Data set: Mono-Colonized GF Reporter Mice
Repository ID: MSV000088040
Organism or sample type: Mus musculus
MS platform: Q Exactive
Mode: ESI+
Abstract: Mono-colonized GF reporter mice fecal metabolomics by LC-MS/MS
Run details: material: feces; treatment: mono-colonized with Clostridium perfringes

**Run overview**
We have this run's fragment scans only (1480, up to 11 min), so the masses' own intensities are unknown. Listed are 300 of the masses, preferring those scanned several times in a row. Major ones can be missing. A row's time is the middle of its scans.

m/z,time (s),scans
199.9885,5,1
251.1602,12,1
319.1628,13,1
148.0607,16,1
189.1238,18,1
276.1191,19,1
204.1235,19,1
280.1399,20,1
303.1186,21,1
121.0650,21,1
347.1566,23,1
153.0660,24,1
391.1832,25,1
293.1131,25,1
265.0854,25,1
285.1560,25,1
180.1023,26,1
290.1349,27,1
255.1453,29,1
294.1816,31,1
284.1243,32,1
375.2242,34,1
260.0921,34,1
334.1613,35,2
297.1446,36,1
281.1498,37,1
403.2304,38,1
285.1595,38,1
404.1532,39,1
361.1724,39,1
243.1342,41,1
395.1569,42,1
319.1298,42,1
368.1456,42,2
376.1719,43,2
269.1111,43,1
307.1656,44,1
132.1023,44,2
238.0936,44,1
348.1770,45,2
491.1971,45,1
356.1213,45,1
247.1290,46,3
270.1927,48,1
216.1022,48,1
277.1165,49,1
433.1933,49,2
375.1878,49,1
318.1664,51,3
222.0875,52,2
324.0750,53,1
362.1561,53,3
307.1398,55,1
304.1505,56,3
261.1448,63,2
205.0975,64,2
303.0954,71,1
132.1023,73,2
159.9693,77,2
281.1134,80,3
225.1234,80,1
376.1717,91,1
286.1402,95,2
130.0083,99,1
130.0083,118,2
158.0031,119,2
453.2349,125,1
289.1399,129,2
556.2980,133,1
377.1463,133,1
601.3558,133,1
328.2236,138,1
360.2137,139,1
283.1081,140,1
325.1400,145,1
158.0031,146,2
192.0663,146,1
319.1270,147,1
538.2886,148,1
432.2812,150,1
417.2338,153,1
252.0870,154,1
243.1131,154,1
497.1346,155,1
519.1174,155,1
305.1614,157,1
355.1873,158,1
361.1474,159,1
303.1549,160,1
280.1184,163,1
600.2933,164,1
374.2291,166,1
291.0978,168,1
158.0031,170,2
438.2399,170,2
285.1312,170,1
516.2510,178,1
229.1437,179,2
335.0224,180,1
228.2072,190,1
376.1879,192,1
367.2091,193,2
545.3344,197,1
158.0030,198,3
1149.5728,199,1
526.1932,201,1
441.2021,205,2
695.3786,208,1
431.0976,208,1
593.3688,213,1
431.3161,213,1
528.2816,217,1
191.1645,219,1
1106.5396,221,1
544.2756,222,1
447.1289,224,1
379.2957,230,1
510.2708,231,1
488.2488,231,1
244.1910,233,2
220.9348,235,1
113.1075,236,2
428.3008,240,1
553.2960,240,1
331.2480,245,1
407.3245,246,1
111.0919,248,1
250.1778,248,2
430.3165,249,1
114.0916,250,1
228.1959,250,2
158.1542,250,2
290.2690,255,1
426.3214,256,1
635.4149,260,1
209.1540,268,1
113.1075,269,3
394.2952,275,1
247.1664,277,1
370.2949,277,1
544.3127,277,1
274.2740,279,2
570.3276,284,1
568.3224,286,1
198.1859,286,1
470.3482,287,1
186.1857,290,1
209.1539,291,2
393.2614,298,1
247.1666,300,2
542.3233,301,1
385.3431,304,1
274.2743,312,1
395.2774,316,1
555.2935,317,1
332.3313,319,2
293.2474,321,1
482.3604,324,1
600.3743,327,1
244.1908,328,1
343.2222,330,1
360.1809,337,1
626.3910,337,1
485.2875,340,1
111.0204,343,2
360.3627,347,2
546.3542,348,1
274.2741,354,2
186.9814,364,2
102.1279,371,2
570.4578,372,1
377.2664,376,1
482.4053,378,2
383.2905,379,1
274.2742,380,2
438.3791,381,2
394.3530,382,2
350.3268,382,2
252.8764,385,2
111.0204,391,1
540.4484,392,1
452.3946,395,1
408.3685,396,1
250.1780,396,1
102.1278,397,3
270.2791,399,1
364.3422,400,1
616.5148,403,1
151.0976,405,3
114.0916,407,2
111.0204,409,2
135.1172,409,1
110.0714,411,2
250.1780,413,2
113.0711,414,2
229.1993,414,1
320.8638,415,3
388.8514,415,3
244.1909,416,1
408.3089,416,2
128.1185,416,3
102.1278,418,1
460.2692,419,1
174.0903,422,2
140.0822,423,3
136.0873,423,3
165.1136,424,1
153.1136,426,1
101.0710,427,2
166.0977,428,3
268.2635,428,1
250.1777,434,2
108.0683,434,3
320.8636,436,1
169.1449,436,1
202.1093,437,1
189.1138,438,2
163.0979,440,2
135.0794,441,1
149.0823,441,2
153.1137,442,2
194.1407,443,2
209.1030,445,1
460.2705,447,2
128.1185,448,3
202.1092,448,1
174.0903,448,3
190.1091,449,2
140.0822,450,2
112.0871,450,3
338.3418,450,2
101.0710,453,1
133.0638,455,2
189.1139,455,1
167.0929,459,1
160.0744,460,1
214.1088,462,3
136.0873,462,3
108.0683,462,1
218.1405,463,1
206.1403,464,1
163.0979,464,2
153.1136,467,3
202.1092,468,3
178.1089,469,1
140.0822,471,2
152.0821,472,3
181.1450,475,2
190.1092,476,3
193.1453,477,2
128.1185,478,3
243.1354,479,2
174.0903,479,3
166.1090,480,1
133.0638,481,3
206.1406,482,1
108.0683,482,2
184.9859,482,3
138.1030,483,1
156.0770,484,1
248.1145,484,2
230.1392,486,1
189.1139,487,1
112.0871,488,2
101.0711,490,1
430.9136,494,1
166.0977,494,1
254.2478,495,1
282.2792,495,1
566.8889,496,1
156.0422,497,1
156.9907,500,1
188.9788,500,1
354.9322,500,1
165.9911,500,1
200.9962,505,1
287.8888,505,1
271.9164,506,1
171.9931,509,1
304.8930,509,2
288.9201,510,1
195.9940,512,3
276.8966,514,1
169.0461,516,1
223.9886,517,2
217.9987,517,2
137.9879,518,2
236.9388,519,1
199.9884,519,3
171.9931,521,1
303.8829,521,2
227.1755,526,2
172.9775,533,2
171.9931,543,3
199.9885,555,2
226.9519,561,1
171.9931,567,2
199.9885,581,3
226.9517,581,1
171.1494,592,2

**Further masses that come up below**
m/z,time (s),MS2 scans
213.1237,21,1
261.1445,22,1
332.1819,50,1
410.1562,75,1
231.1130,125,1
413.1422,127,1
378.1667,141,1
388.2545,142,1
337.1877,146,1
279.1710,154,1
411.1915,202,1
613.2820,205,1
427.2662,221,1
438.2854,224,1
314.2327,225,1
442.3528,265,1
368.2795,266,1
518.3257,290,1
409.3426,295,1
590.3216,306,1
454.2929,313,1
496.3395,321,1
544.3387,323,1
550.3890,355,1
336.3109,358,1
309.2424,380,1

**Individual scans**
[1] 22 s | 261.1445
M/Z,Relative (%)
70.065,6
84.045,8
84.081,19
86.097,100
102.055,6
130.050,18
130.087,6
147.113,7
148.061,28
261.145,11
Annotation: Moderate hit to Leu-Glu, CC(C)CC(N)C(=O)NC(CCC(=O)O)C(=O)O; C11H20N2O5 as [M+H]+. The formula is firmer than the structure.
Fragment ions: 261.145 precursor; 148.061 C5H10NO4+ (C6H11NO lost); 147.113 C6H15N2O2+ (C5H6O3 lost); 130.087 C6H12NO2+ (C5H9NO3 lost); 130.050 C5H8NO3+ (C6H13NO2 lost); 102.055 C4H8NO2+ (C7H13NO3 lost); 86.097 C5H12N+ (C6H9NO5 lost); 84.081 C5H10N+ (C6H11NO5 lost); 84.045 C4H6NO+ (C7H15NO4 lost); 70.065 C4H8N+ (C7H13NO5 lost)

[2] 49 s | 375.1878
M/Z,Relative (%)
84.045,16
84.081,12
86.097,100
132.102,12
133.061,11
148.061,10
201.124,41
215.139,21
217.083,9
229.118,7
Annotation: [M+H]+ of C15H26N4O7; a weak lead is Leu-Glu-Asn, CC(C)CC(N)C(=O)NC(CCC(=O)O)C(=O)NC(CC(N)=O)C(=O)O or something close to it. (p = 0.51). Class: Polypeptides.
Fragment ions: 229.118 C10H17N2O4+ (C5H10N2O3 lost); 217.083 C8H13N2O5+ (C7H14N2O2 lost); 215.139 C10H19N2O3+ (C5H8N2O4 lost); 201.124 C9H17N2O3+ (C6H10N2O4 lost); 148.061 C5H10NO4+; 133.061 C4H9N2O3+; 132.102 C6H14NO2+; 86.097 C5H12N+; 84.081 C5H10N+; 84.045 C4H6NO+
Structure candidates for C15H26N4O7 [M+H]+, most likely first: Leu-Glu-Asn, CC(C)CC(N)C(=O)NC(CCC(=O)O)C(=O)NC(CC(N)=O)C(=O)O (5%); Leu-Asp-Gln, CC(C)CC(N)C(=O)NC(CC(=O)O)C(=O)NC(CCC(N)=O)C(=O)O (3%); Ile-Glu-Asn, CCC(C)C(N)C(=O)NC(CCC(=O)O)C(=O)NC(CC(N)=O)C(=O)O (3%); none of these (89%)

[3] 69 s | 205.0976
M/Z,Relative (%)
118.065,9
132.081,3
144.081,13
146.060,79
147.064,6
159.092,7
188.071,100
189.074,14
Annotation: Neutral formula C11H12N2O2 ([M+H]+); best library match Tryptophan, SMILES NC(Cc1c[nH]c2ccccc12)C(=O)O. Could also be O=C(O)CNCc1c[nH]c2ccccc12.
Fragment ions: 188.071 C11H10NO2+ (NH3 lost); 159.092 C10H11N2+ (CH2O2 lost); 146.060 C9H8NO+ (C2H5NO lost); 144.081 C10H10N+ (CH3NO2 lost); 132.081 C9H10N+ (C2H3NO2 lost); 118.065 C8H8N+ (C3H5NO2 lost)

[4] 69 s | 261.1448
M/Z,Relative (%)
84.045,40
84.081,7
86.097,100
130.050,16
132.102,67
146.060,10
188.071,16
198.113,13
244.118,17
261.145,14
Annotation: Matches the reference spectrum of gamma-Glutamylleucine. Formula C11H20N2O5, ion [M+H]+, structure C(C(C)C)C(N=C(O)CCC(N)C(=O)O)C(=O)O. Regioisomers cannot be ruled out by MS2.
Fragment ions: 261.145 precursor; 244.118 C11H18NO5+ (NH3 lost); 198.113 C10H16NO3+ (CH5NO2 lost); 132.102 C6H14NO2+ (C5H7NO3 lost); 130.050 C5H8NO3+ (C6H13NO2 lost); 86.097 C5H12N+ (C6H9NO5 lost); 84.045 C4H6NO+ (C7H15NO4 lost)

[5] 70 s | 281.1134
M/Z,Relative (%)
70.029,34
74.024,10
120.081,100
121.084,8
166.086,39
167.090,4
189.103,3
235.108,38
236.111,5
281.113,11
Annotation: [M+H]+ of C13H16N2O5; best candidate, uncertain: beta-aspartyl-phenylalanine, NC(CC(=O)NC(Cc1ccccc1)C(=O)O)C(=O)O. (p = 0.62).
Fragment ions: 281.113 precursor; 235.108 C12H15N2O3+ (CH2O2 lost); 166.086 C9H12NO2+ (C4H5NO3 lost); 120.081 C8H10N+ (C5H7NO5 lost); 74.024 C2H4NO2+; 70.029 C3H4NO+
Structure candidates for C13H16N2O5 [M+H]+, most likely first: beta-aspartyl-phenylalanine, NC(CC(=O)NC(Cc1ccccc1)C(=O)O)C(=O)O (62%); Asp-Phe, NC(CC(=O)O)C(=O)NC(Cc1ccccc1)C(=O)O (5%); none of these (33%)

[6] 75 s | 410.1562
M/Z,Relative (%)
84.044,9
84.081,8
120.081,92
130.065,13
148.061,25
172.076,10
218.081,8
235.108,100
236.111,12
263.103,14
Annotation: [M+H]+ of C18H23N3O8; a weak lead is Asp-Phe-Glu, NC(CC(=O)O)C(=O)NC(Cc1ccccc1)C(=O)NC(CCC(=O)O)C(=O)O or something close to it. (p = 0.61).
Fragment ions: 263.103 C13H15N2O4+ (C5H9NO4 lost); 235.108 C12H15N2O3+ (C6H9NO5 lost); 218.081 C12H12NO3+ (C6H12N2O5 lost); 172.076 C11H10NO+; 148.061 C5H10NO4+; 130.065 C9H8N+; 120.081 C8H10N+; 84.081 C5H10N+; 84.044 C4H6NO+

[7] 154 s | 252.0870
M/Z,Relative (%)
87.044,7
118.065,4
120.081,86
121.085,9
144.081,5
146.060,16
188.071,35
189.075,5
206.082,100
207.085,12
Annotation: [M+H]+ of C12H13NO5, probably n-carboxyacetyl-d-phenylalanine, O=C(O)CC(=O)NC(Cc1ccccc1)C(=O)O. (p = 0.73).
Fragment ions: 206.082 C11H12NO3+ (CH2O2 lost); 188.071 C11H10NO2+ (CH2O2 + H2O lost); 146.060 C9H8NO+ (C3H6O4 lost); 144.081 C10H10N+ (C2H4O5 lost); 120.081 C8H10N+ phenylalanine immonium; 87.044 C4H7O2+ (C8H7NO3 lost)
Structure candidates for C12H13NO5 [M+H]+, most likely first: n-carboxyacetyl-d-phenylalanine, O=C(O)CC(=O)NC(Cc1ccccc1)C(=O)O (73%); none of these (27%)

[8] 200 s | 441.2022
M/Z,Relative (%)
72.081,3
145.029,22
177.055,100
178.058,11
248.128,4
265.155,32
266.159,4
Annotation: Level 2: Diferuloyl putrescine | C24H28N2O6 | [M+H]+ | COc1cc(C=CC(=O)NCCCCNC(=O)C=Cc2ccc(O)c(OC)c2)ccc1O.
Fragment ions: 265.155 C14H21N2O3+ (*NCCCCNC(=O)C=Cc1ccc(O)c(OC)c1); 248.128 C14H18NO3+ (*CCCCNC(=O)C=Cc1ccc(O)c(OC)c1); 177.055 C10H9O3+ feruloyl acylium; 145.029 C9H5O2+

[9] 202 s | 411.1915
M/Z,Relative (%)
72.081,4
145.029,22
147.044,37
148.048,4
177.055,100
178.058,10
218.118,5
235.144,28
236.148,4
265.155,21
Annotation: [M+H]+ of C23H26N2O5, probably COc1cc(C=CC(=O)NCCCCNC(=O)C=Cc2ccc(O)cc2)ccc1O. (p = 0.72).
Fragment ions: 265.155 C14H21N2O3+ (C9H6O2 lost); 235.144 C13H19N2O2+ (*NCCCCNC(=O)C=Cc1ccc(O)cc1); 218.118 C13H16NO2+ (*CCCCNC(=O)C=Cc1ccc(O)cc1); 177.055 C10H9O3+ feruloyl acylium; 147.044 C9H7O2+ coumaroyl acylium; 145.029 C9H5O2+
Structure candidates for C23H26N2O5 [M+H]+, most likely first: COc1cc(C=CC(=O)NCCCCNC(=O)C=Cc2ccc(O)cc2)ccc1O (72%); Coumaroyl feruloylputrescine, COc1cc(C=CC(=O)N(CCCCN)C(=O)C=Cc2ccc(O)cc2)ccc1O (4%); none of these (24%)

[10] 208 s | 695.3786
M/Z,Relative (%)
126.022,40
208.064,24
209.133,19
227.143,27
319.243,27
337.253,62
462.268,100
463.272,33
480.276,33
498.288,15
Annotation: [M+NH4]+ of C32H55NO12S; a weak lead is CC(CCC(=O)NCCS(=O)(=O)O)C1CCC2C3C(O)CC4CC(OC5OC(CO)C(O)C(O)C5O)CCC4(C)C3CC(O)C12C or something close to it. (p = 0.52).
Fragment ions: 227.143 C16H19O+; 208.064 C7H14NO4S+; 126.022 C2H8NO3S+
Structure candidates for C32H55NO12S [M+NH4]+, most likely first: CC(CCC(=O)NCCS(=O)(=O)O)C1CCC2C3C(O)CC4CC(OC5OC(CO)C(O)C(O)C5O)CCC4(C)C3CC(O)C12C (16%); none of these (84%)

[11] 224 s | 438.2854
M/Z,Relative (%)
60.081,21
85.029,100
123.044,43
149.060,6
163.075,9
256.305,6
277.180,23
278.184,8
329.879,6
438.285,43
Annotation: Level 3: CAR 17:4;O2 | C24H39NO6 | [M+H]+. The places of the oxygens and of any double bond are not determined.
Fragment ions: 438.285 precursor; 277.180 C17H25O3+ (C7H15NO3 lost); 163.075 C10H11O2+; 149.060 C9H9O2+; 123.044 C7H7O2+; 85.029 C4H5O2+; 60.081 C3H10N+

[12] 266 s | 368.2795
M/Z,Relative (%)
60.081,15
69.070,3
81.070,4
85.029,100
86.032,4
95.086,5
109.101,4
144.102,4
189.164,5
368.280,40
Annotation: CAR 14:2, C21H37NO4, [M+H]+; acylcarnitine by its class-specific fragments. Double-bond position and branching are not determined.
Fragment ions: 368.280 precursor; 189.164 C14H21+ (C7H17NO4 lost); 109.101 C8H13+; 95.086 C7H11+; 85.029 C4H5O2+; 60.081 C3H10N+

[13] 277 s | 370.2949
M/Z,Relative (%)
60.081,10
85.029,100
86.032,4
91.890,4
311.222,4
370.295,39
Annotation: Level 3: CAR 14:1 | C21H39NO4 | [M+H]+. The chain is known only by its carbons and double bonds.
Fragment ions: 370.295 precursor; 85.029 C4H5O2+; 60.081 C3H10N+

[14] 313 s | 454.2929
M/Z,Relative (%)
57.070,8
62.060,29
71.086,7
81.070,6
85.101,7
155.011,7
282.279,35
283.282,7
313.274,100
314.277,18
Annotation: lysophosphatidylethanolamine; LPE 16:0; C21H44NO7P; [M+H]+.
Fragment ions: 313.274 C19H37O3+ (C2H8NO4P lost); 282.279 C18H36NO+ (C3H9O6P lost); 155.011 C3H8O5P+; 85.101 C6H13+; 81.070 C6H9+; 71.086 C5H11+; 62.060 C2H8NO+; 57.070 C4H9+

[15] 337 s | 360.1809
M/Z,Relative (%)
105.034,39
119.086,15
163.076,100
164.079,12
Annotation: [M+NH4]+ of C20H22O5; best candidate, uncertain: Di(propylene glycol) dibenzoate, CC(COCC(C)OC(=O)c1ccccc1)OC(=O)c1ccccc1. (p = 0.62).
Fragment ions: 163.076 C10H11O2+ (C10H15NO3 lost); 119.086 C9H11+; 105.034 C7H5O+
Structure candidates for C20H22O5 [M+NH4]+, most likely first: Di(propylene glycol) dibenzoate, CC(COCC(C)OC(=O)c1ccccc1)OC(=O)c1ccccc1 (62%); 2-(2-benzoyloxypropoxy)propyl benzoate, CC(COC(=O)c1ccccc1)OCC(C)OC(=O)c1ccccc1 (14%); 2-(1-benzoyloxypropan-2-yloxy)propyl benzoate, CC(COC(=O)c1ccccc1)OC(C)COC(=O)c1ccccc1 (6%); 3-(3-benzoyloxypropoxy)propyl benzoate, O=C(OCCCOCCCOC(=O)c1ccccc1)c1ccccc1 (4%); none of these (14%)

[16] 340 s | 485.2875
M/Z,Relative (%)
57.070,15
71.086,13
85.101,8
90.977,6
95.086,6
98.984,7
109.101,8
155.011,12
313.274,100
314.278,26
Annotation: A weak lead: LPG 16:0, C22H45O9P, [M+H]+. (p = 0.65).
Fragment ions: 313.274 C19H37O3+ (C3H9O6P lost); 155.011 C3H8O5P+; 109.101 C8H13+; 98.984 H4O4P+; 95.086 C7H11+; 85.101 C6H13+; 71.086 C5H11+; 57.070 C4H9+

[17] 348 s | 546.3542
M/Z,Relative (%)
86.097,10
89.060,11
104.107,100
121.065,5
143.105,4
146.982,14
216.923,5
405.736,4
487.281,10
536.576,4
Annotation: Tentative: LPC 18:0 (C26H54NO7P, [M+Na]+). Branching and the place of the chain on the backbone are not determined.
Fragment ions: 487.281 C23H45NaO7P+ (C3H9N lost); 146.982 C2H5NaO4P+; 104.107 C5H14NO+; 86.097 C5H12N+

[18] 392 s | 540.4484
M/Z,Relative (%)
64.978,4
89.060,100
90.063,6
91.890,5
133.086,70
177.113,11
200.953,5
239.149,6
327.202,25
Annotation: [M+NH4]+ of C28H58O8; a weak lead is CCCCCCCCCCCCCCOCCOCCOCCOCCOCCOCCOCCO or something close to it. (p = 0.59).
Fragment ions: 327.202 C14H31O8+; 239.149 C10H23O6+

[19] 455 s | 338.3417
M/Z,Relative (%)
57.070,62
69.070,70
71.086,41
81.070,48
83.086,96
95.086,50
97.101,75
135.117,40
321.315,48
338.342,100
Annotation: [M+H]+ of FA 22:1 amide, C22H43NO; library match, given at the level the spectrum supports.
Fragment ions: 338.342 precursor; 321.315 C22H41O+ (NH3 lost); 135.117 C10H15+; 97.101 C7H13+; 95.086 C7H11+; 83.086 C6H11+; 81.070 C6H9+; 71.086 C5H11+; 69.070 C5H9+; 57.070 C4H9+

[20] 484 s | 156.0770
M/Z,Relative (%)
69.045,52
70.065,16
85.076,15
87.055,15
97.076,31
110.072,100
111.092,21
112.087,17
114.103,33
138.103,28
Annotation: [M+H]+ of C6H9N3O2; best candidate, uncertain: histidine, NC(Cc1c[nH]cn1)C(=O)O. (p = 0.63).
Fragment ions: 112.087 C5H10N3+ (CO2 lost); 110.072 C5H8N3+ (CH2O2 lost); 97.076 C5H9N2+ (CHNO2 lost); 87.055 C3H7N2O+ (C3H3NO lost); 85.076 C4H9N2+ (C2HNO2 lost); 70.065 C4H8N+ (C2H2N2O2 lost); 69.045 C3H5N2+ (C3H5NO2 lost)
Structure candidates for C6H9N3O2 [M+H]+, most likely first: histidine, NC(Cc1c[nH]cn1)C(=O)O (63%); none of these (37%)

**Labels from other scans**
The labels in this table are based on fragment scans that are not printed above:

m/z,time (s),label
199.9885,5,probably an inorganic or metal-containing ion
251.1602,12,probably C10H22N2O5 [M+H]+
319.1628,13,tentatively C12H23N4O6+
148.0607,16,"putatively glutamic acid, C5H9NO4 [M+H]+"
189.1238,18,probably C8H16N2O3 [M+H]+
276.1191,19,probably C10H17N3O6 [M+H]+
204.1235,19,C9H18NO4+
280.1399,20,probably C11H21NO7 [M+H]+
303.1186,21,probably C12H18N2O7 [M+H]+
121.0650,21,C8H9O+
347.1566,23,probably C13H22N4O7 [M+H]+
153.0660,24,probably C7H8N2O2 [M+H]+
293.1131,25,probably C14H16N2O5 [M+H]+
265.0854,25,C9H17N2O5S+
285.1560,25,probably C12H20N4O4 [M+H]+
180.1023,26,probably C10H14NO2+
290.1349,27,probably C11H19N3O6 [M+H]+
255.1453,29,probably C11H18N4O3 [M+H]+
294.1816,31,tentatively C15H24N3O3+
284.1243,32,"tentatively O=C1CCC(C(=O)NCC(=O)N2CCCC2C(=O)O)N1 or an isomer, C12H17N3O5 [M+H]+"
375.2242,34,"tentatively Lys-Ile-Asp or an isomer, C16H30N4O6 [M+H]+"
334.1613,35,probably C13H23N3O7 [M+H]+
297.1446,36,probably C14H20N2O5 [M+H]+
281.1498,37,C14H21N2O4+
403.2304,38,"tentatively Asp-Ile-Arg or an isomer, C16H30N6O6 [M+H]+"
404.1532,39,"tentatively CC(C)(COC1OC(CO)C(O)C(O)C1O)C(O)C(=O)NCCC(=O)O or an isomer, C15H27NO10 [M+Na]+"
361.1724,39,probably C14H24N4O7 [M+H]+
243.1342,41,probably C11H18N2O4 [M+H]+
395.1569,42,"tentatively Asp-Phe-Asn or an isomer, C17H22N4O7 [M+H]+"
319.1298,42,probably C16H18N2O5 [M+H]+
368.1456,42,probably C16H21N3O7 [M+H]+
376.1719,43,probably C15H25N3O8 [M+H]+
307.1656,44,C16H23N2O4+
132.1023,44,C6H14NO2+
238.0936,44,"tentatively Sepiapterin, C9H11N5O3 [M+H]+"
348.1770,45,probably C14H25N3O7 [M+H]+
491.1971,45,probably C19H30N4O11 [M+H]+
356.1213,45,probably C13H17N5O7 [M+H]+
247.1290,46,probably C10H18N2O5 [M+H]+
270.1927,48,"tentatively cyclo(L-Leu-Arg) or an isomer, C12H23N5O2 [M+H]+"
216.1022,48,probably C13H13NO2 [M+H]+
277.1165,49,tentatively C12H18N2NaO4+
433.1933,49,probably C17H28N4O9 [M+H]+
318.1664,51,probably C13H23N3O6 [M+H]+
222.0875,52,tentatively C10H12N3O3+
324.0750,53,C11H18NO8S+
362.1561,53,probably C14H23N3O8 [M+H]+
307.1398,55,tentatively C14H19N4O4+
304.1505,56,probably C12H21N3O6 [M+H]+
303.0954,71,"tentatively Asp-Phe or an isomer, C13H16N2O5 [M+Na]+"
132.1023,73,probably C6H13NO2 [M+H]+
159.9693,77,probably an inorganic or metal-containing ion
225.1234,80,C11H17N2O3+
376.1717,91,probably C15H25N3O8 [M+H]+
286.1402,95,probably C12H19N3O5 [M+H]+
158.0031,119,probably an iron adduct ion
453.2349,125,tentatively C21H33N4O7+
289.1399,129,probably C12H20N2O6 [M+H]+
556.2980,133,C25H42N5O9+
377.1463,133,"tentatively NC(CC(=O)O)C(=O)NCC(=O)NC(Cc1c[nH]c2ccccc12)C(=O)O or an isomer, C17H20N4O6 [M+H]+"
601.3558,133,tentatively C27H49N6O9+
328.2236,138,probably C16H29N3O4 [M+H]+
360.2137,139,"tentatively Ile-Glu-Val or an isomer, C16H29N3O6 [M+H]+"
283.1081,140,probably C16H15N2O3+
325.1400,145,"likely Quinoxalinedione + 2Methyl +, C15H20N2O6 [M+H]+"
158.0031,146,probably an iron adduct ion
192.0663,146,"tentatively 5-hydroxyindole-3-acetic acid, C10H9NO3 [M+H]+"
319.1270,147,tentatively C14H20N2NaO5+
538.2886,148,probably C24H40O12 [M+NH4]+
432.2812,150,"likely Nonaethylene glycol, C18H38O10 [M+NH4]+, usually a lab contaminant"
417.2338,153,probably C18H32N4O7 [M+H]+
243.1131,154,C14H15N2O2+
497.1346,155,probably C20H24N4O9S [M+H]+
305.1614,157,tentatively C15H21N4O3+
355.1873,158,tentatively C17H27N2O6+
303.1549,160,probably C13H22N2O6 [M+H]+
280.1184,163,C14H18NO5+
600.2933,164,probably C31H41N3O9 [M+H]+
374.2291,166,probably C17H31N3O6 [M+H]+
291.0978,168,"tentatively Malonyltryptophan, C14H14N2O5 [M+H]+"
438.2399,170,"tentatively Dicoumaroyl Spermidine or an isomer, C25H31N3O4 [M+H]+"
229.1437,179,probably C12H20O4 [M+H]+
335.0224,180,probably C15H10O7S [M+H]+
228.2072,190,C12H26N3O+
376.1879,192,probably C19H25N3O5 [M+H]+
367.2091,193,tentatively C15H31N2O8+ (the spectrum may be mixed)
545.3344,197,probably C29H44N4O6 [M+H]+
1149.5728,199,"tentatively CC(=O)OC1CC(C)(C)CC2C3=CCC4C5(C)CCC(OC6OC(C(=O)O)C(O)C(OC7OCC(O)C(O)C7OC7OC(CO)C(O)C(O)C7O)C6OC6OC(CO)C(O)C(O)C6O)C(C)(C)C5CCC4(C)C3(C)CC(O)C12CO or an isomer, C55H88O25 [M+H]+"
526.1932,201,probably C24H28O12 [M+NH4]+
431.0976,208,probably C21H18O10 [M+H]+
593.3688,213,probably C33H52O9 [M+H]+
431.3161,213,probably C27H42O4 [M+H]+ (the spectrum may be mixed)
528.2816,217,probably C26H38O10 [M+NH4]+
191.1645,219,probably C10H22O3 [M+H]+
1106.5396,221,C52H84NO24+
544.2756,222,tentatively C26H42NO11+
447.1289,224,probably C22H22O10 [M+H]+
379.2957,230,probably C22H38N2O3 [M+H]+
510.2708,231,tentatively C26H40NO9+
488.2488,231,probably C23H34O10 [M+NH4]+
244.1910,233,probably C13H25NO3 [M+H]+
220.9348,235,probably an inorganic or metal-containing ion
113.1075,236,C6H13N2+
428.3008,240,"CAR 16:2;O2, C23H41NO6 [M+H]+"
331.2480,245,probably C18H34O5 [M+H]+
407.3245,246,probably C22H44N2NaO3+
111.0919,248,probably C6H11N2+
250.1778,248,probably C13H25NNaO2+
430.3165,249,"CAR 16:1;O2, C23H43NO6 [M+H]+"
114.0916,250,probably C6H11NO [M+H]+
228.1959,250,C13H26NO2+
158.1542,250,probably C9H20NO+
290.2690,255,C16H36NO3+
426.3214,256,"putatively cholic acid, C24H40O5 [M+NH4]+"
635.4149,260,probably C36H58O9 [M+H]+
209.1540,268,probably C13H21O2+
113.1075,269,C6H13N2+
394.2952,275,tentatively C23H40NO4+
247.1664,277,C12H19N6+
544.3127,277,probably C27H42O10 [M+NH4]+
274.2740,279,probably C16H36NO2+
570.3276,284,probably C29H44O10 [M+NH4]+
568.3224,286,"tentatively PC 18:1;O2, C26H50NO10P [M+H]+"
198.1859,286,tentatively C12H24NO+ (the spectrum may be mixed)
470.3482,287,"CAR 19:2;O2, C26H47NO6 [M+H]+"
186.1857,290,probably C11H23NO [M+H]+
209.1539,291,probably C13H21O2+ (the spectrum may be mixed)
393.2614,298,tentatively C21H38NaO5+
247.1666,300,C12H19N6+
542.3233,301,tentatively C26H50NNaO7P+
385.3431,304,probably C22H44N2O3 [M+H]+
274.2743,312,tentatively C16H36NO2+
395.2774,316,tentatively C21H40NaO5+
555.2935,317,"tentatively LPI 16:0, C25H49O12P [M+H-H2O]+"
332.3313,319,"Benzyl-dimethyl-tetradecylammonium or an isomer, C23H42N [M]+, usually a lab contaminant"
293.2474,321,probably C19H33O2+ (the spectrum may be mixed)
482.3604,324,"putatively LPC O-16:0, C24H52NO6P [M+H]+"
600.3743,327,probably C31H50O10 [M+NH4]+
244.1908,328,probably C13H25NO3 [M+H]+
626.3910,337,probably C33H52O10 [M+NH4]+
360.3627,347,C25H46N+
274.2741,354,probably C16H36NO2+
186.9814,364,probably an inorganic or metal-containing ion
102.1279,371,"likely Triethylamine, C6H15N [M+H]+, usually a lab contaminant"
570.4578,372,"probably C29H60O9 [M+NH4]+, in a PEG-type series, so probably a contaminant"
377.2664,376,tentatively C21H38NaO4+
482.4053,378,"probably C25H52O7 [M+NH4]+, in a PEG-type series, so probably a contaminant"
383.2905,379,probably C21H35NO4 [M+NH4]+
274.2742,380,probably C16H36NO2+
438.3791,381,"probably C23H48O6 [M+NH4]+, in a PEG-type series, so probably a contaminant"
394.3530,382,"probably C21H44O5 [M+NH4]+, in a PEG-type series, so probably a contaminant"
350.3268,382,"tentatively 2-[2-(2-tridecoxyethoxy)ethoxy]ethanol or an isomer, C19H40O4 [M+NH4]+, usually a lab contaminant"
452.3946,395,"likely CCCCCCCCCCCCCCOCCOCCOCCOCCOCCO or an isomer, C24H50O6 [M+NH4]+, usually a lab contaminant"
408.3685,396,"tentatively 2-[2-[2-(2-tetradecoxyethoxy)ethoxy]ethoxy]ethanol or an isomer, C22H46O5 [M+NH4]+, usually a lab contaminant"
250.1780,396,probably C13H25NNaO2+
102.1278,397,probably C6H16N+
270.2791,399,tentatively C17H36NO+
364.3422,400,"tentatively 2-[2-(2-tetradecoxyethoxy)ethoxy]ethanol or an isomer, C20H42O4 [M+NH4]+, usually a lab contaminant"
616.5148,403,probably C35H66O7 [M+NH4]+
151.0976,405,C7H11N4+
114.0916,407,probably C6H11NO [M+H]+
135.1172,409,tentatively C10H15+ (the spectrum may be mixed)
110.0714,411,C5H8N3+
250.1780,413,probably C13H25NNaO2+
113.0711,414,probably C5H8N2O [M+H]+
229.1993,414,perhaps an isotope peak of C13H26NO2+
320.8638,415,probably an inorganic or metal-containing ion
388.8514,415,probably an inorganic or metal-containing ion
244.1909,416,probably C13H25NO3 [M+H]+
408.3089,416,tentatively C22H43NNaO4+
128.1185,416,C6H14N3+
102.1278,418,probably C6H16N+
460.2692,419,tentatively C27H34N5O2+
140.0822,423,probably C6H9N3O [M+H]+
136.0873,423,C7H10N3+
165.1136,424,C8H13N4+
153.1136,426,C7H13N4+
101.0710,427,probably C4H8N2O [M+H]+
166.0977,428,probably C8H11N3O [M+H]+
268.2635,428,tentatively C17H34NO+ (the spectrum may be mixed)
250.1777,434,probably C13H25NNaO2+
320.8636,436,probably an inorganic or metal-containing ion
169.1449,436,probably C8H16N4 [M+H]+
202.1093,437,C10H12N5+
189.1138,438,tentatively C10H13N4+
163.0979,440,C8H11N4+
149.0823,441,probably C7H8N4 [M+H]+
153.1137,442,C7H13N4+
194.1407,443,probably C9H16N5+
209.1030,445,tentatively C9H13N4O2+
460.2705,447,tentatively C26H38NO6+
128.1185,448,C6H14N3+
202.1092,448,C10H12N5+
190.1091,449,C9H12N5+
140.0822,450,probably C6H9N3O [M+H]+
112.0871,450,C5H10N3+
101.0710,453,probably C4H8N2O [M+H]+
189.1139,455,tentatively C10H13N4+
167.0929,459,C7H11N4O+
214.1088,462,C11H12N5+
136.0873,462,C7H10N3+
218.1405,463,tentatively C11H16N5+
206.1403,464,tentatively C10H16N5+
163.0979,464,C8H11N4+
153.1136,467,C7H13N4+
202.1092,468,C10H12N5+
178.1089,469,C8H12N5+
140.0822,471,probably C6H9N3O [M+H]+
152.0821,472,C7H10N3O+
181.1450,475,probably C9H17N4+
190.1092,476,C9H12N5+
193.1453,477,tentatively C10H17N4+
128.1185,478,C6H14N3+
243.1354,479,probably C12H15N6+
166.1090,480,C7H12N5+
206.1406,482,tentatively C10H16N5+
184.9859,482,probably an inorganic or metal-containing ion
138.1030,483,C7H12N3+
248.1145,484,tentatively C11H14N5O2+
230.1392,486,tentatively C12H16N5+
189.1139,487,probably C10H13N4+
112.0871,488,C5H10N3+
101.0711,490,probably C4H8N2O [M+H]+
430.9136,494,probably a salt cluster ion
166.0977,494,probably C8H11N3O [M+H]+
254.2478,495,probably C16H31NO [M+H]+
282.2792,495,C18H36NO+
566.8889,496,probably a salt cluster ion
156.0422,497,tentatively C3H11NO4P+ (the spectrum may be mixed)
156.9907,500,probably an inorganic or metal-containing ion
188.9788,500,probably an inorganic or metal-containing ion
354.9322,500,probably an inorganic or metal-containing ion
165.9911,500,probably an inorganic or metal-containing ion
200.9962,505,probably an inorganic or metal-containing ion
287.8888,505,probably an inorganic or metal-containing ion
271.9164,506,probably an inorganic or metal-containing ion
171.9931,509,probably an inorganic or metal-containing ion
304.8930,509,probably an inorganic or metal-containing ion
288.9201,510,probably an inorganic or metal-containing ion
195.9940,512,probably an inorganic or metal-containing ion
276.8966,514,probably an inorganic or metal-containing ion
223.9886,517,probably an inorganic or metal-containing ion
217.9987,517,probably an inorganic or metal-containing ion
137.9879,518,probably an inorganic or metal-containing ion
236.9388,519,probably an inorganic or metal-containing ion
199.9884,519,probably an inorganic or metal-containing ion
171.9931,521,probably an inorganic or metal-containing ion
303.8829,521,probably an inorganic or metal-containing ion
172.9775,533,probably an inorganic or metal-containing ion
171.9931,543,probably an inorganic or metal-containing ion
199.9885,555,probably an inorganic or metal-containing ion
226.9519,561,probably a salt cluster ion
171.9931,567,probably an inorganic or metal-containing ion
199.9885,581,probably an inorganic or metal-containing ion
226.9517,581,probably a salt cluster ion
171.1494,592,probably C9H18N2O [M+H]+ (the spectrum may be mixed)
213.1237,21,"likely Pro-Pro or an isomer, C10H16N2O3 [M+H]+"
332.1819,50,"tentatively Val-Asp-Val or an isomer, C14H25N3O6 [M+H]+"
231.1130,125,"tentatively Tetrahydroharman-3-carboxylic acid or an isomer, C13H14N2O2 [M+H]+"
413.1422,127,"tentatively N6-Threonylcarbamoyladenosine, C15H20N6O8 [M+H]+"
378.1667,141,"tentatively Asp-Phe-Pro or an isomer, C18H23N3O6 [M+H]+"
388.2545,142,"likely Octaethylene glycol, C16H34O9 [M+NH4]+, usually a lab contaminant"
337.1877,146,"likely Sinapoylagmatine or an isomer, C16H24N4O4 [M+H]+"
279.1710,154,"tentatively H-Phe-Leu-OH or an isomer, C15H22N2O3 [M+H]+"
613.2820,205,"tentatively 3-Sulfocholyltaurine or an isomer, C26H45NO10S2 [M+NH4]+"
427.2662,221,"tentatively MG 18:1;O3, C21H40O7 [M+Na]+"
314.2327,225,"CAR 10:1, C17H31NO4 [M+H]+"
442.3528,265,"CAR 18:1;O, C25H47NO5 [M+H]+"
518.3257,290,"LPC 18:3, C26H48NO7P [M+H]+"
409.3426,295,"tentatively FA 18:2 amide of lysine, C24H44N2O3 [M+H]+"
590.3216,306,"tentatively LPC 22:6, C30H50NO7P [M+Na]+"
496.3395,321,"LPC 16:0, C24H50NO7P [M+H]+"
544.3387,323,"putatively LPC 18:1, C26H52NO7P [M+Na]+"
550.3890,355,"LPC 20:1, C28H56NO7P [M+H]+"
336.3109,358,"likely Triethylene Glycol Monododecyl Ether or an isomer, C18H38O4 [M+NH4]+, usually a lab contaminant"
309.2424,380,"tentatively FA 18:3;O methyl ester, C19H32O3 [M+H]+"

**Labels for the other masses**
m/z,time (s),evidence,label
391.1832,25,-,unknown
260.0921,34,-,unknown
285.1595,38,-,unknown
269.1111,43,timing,probably [M+Na]+ of the molecule that gives 247.1290 (C10H18N2O5)
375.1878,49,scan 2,"tentatively Leu-Glu-Asn or an isomer, C15H26N4O7 [M+H]+"
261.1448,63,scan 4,"putatively gamma-Glutamylleucine or an isomer, C11H20N2O5 [M+H]+"
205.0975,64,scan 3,"putatively Tryptophan or an isomer, C11H12N2O2 [M+H]+"
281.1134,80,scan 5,"tentatively beta-aspartyl-phenylalanine, C13H16N2O5 [M+H]+"
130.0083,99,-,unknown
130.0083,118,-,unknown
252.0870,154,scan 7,"likely n-carboxyacetyl-d-phenylalanine, C12H13NO5 [M+H]+"
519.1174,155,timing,probably [M+Na]+ of the molecule that gives 497.1346 (C20H24N4O9S)
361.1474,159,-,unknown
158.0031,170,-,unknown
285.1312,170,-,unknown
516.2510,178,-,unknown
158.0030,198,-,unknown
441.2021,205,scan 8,"putatively Diferuloyl putrescine, C24H28N2O6 [M+H]+"
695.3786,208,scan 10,"tentatively CC(CCC(=O)NCCS(=O)(=O)O)C1CCC2C3C(O)CC4CC(OC5OC(CO)C(O)C(O)C5O)CCC4(C)C3CC(O)C12C or an isomer, C32H55NO12S [M+NH4]+"
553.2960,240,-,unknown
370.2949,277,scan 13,"CAR 14:1, C21H39NO4 [M+H]+"
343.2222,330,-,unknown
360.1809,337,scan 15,"tentatively Di(propylene glycol) dibenzoate, C20H22O5 [M+NH4]+, usually a lab contaminant"
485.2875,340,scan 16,"tentatively LPG 16:0, C22H45O9P [M+H]+"
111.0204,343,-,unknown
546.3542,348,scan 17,"tentatively LPC 18:0 or an isomer, C26H54NO7P [M+Na]+"
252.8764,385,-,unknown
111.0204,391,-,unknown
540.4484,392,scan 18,"tentatively CCCCCCCCCCCCCCOCCOCCOCCOCCOCCOCCOCCO or an isomer, C28H58O8 [M+NH4]+, usually a lab contaminant"
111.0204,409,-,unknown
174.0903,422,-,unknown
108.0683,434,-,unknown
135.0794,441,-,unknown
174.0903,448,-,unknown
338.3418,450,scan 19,"putatively FA 22:1 amide, C22H43NO [M+H]+, usually a lab contaminant"
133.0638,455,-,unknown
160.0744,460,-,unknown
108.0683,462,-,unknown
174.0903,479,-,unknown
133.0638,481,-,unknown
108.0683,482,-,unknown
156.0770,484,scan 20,"tentatively histidine, C6H9N3O2 [M+H]+"
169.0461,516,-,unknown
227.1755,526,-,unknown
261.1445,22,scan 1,"tentatively Leu-Glu or an isomer, C11H20N2O5 [M+H]+"
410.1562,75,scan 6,"tentatively Asp-Phe-Glu or an isomer, C18H23N3O8 [M+H]+"
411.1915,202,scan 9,"likely COc1cc(C=CC(=O)NCCCCNC(=O)C=Cc2ccc(O)cc2)ccc1O, C23H26N2O5 [M+H]+"
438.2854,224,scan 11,"CAR 17:4;O2, C24H39NO6 [M+H]+"
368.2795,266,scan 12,"CAR 14:2, C21H37NO4 [M+H]+"
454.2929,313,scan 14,"LPE 16:0, C21H44NO7P [M+H]+"

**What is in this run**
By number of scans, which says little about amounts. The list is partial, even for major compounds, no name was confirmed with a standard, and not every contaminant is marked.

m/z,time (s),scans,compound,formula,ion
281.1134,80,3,tentatively beta-aspartyl-phenylalanine,C13H16N2O5,[M+H]+
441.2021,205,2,putatively Diferuloyl putrescine,C24H28N2O6,[M+H]+
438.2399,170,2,tentatively Dicoumaroyl Spermidine or an isomer,C25H31N3O4,[M+H]+
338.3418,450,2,"putatively FA 22:1 amide, usually a lab contaminant",C22H43NO,[M+H]+
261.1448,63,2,putatively gamma-Glutamylleucine or an isomer,C11H20N2O5,[M+H]+
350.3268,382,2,"tentatively 2-[2-(2-tridecoxyethoxy)ethoxy]ethanol or an isomer, usually a lab contaminant",C19H40O4,[M+NH4]+
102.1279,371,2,"likely Triethylamine, usually a lab contaminant",C6H15N,[M+H]+
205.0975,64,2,putatively Tryptophan or an isomer,C11H12N2O2,[M+H]+
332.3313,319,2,"Benzyl-dimethyl-tetradecylammonium or an isomer, usually a lab contaminant",C23H42N,[M]+
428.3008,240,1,CAR 16:2;O2,C23H41NO6,[M+H]+
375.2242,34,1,tentatively Lys-Ile-Asp or an isomer,C16H30N4O6,[M+H]+
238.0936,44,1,tentatively Sepiapterin,C9H11N5O3,[M+H]+
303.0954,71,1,tentatively Asp-Phe or an isomer,C13H16N2O5,[M+Na]+
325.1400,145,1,likely Quinoxalinedione + 2Methyl +,C15H20N2O6,[M+H]+
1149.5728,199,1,tentatively CC(=O)OC1CC(C)(C)CC2C3=CCC4C5(C)CCC(OC6OC(C(=O)O)C(O)C(OC7OCC(O)C(O)C7OC7OC(CO)C(O)C(O)C7O)C6OC6OC(CO)C(O)C(O)C6O)C(C)(C)C5CCC4(C)C3(C)CC(O)C12CO or an isomer,C55H88O25,[M+H]+
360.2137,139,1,tentatively Ile-Glu-Val or an isomer,C16H29N3O6,[M+H]+
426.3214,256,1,putatively cholic acid,C24H40O5,[M+NH4]+
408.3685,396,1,"tentatively 2-[2-[2-(2-tetradecoxyethoxy)ethoxy]ethoxy]ethanol or an isomer, usually a lab contaminant",C22H46O5,[M+NH4]+
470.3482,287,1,CAR 19:2;O2,C26H47NO6,[M+H]+
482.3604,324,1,putatively LPC O-16:0,C24H52NO6P,[M+H]+
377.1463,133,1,tentatively NC(CC(=O)O)C(=O)NCC(=O)NC(Cc1c[nH]c2ccccc12)C(=O)O or an isomer,C17H20N4O6,[M+H]+
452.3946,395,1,"likely CCCCCCCCCCCCCCOCCOCCOCCOCCOCCO or an isomer, usually a lab contaminant",C24H50O6,[M+NH4]+
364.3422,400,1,"tentatively 2-[2-(2-tetradecoxyethoxy)ethoxy]ethanol or an isomer, usually a lab contaminant",C20H42O4,[M+NH4]+
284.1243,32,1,tentatively O=C1CCC(C(=O)NCC(=O)N2CCCC2C(=O)O)N1 or an isomer,C12H17N3O5,[M+H]+
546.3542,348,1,tentatively LPC 18:0 or an isomer,C26H54NO7P,[M+Na]+
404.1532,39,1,tentatively CC(C)(COC1OC(CO)C(O)C(O)C1O)C(O)C(=O)NCCC(=O)O or an isomer,C15H27NO10,[M+Na]+
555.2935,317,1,tentatively LPI 16:0,C25H49O12P,[M+H-H2O]+
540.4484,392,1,"tentatively CCCCCCCCCCCCCCOCCOCCOCCOCCOCCOCCOCCO or an isomer, usually a lab contaminant",C28H58O8,[M+NH4]+
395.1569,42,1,tentatively Asp-Phe-Asn or an isomer,C17H22N4O7,[M+H]+
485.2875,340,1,tentatively LPG 16:0,C22H45O9P,[M+H]+
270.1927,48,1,tentatively cyclo(L-Leu-Arg) or an isomer,C12H23N5O2,[M+H]+
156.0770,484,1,tentatively histidine,C6H9N3O2,[M+H]+
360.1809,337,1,"tentatively Di(propylene glycol) dibenzoate, usually a lab contaminant",C20H22O5,[M+NH4]+
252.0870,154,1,likely n-carboxyacetyl-d-phenylalanine,C12H13NO5,[M+H]+
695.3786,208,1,tentatively CC(CCC(=O)NCCS(=O)(=O)O)C1CCC2C3C(O)CC4CC(OC5OC(CO)C(O)C(O)C5O)CCC4(C)C3CC(O)C12C or an isomer,C32H55NO12S,[M+NH4]+
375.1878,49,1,tentatively Leu-Glu-Asn or an isomer,C15H26N4O7,[M+H]+
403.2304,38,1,tentatively Asp-Ile-Arg or an isomer,C16H30N6O6,[M+H]+
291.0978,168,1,tentatively Malonyltryptophan,C14H14N2O5,[M+H]+
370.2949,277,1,CAR 14:1,C21H39NO4,[M+H]+
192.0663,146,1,tentatively 5-hydroxyindole-3-acetic acid,C10H9NO3,[M+H]+
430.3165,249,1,CAR 16:1;O2,C23H43NO6,[M+H]+
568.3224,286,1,tentatively PC 18:1;O2,C26H50NO10P,[M+H]+
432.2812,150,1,"likely Nonaethylene glycol, usually a lab contaminant",C18H38O10,[M+NH4]+
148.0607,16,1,putatively glutamic acid,C5H9NO4,[M+H]+
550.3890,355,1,LPC 20:1,C28H56NO7P,[M+H]+
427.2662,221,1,tentatively MG 18:1;O3,C21H40O7,[M+Na]+
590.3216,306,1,tentatively LPC 22:6,C30H50NO7P,[M+Na]+
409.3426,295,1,tentatively FA 18:2 amide of lysine,C24H44N2O3,[M+H]+
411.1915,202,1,likely COc1cc(C=CC(=O)NCCCCNC(=O)C=Cc2ccc(O)cc2)ccc1O,C23H26N2O5,[M+H]+
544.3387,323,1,putatively LPC 18:1,C26H52NO7P,[M+Na]+
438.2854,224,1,CAR 17:4;O2,C24H39NO6,[M+H]+
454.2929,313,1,LPE 16:0,C21H44NO7P,[M+H]+
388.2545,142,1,"likely Octaethylene glycol, usually a lab contaminant",C16H34O9,[M+NH4]+
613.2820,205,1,tentatively 3-Sulfocholyltaurine or an isomer,C26H45NO10S2,[M+NH4]+
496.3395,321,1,LPC 16:0,C24H50NO7P,[M+H]+
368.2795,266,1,CAR 14:2,C21H37NO4,[M+H]+
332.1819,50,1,tentatively Val-Asp-Val or an isomer,C14H25N3O6,[M+H]+
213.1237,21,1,likely Pro-Pro or an isomer,C10H16N2O3,[M+H]+
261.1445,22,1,tentatively Leu-Glu or an isomer,C11H20N2O5,[M+H]+
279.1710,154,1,tentatively H-Phe-Leu-OH or an isomer,C15H22N2O3,[M+H]+
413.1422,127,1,tentatively N6-Threonylcarbamoyladenosine,C15H20N6O8,[M+H]+
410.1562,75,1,tentatively Asp-Phe-Glu or an isomer,C18H23N3O8,[M+H]+
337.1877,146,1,likely Sinapoylagmatine or an isomer,C16H24N4O4,[M+H]+
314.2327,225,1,CAR 10:1,C17H31NO4,[M+H]+
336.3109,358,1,"likely Triethylene Glycol Monododecyl Ether or an isomer, usually a lab contaminant",C18H38O4,[M+NH4]+
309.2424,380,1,tentatively FA 18:3;O methyl ester,C19H32O3,[M+H]+
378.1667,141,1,tentatively Asp-Phe-Pro or an isomer,C18H23N3O6,[M+H]+
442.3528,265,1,CAR 18:1;O,C25H47NO5,[M+H]+
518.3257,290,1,LPC 18:3,C26H48NO7P,[M+H]+
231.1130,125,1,tentatively Tetrahydroharman-3-carboxylic acid or an isomer,C13H14N2O2,[M+H]+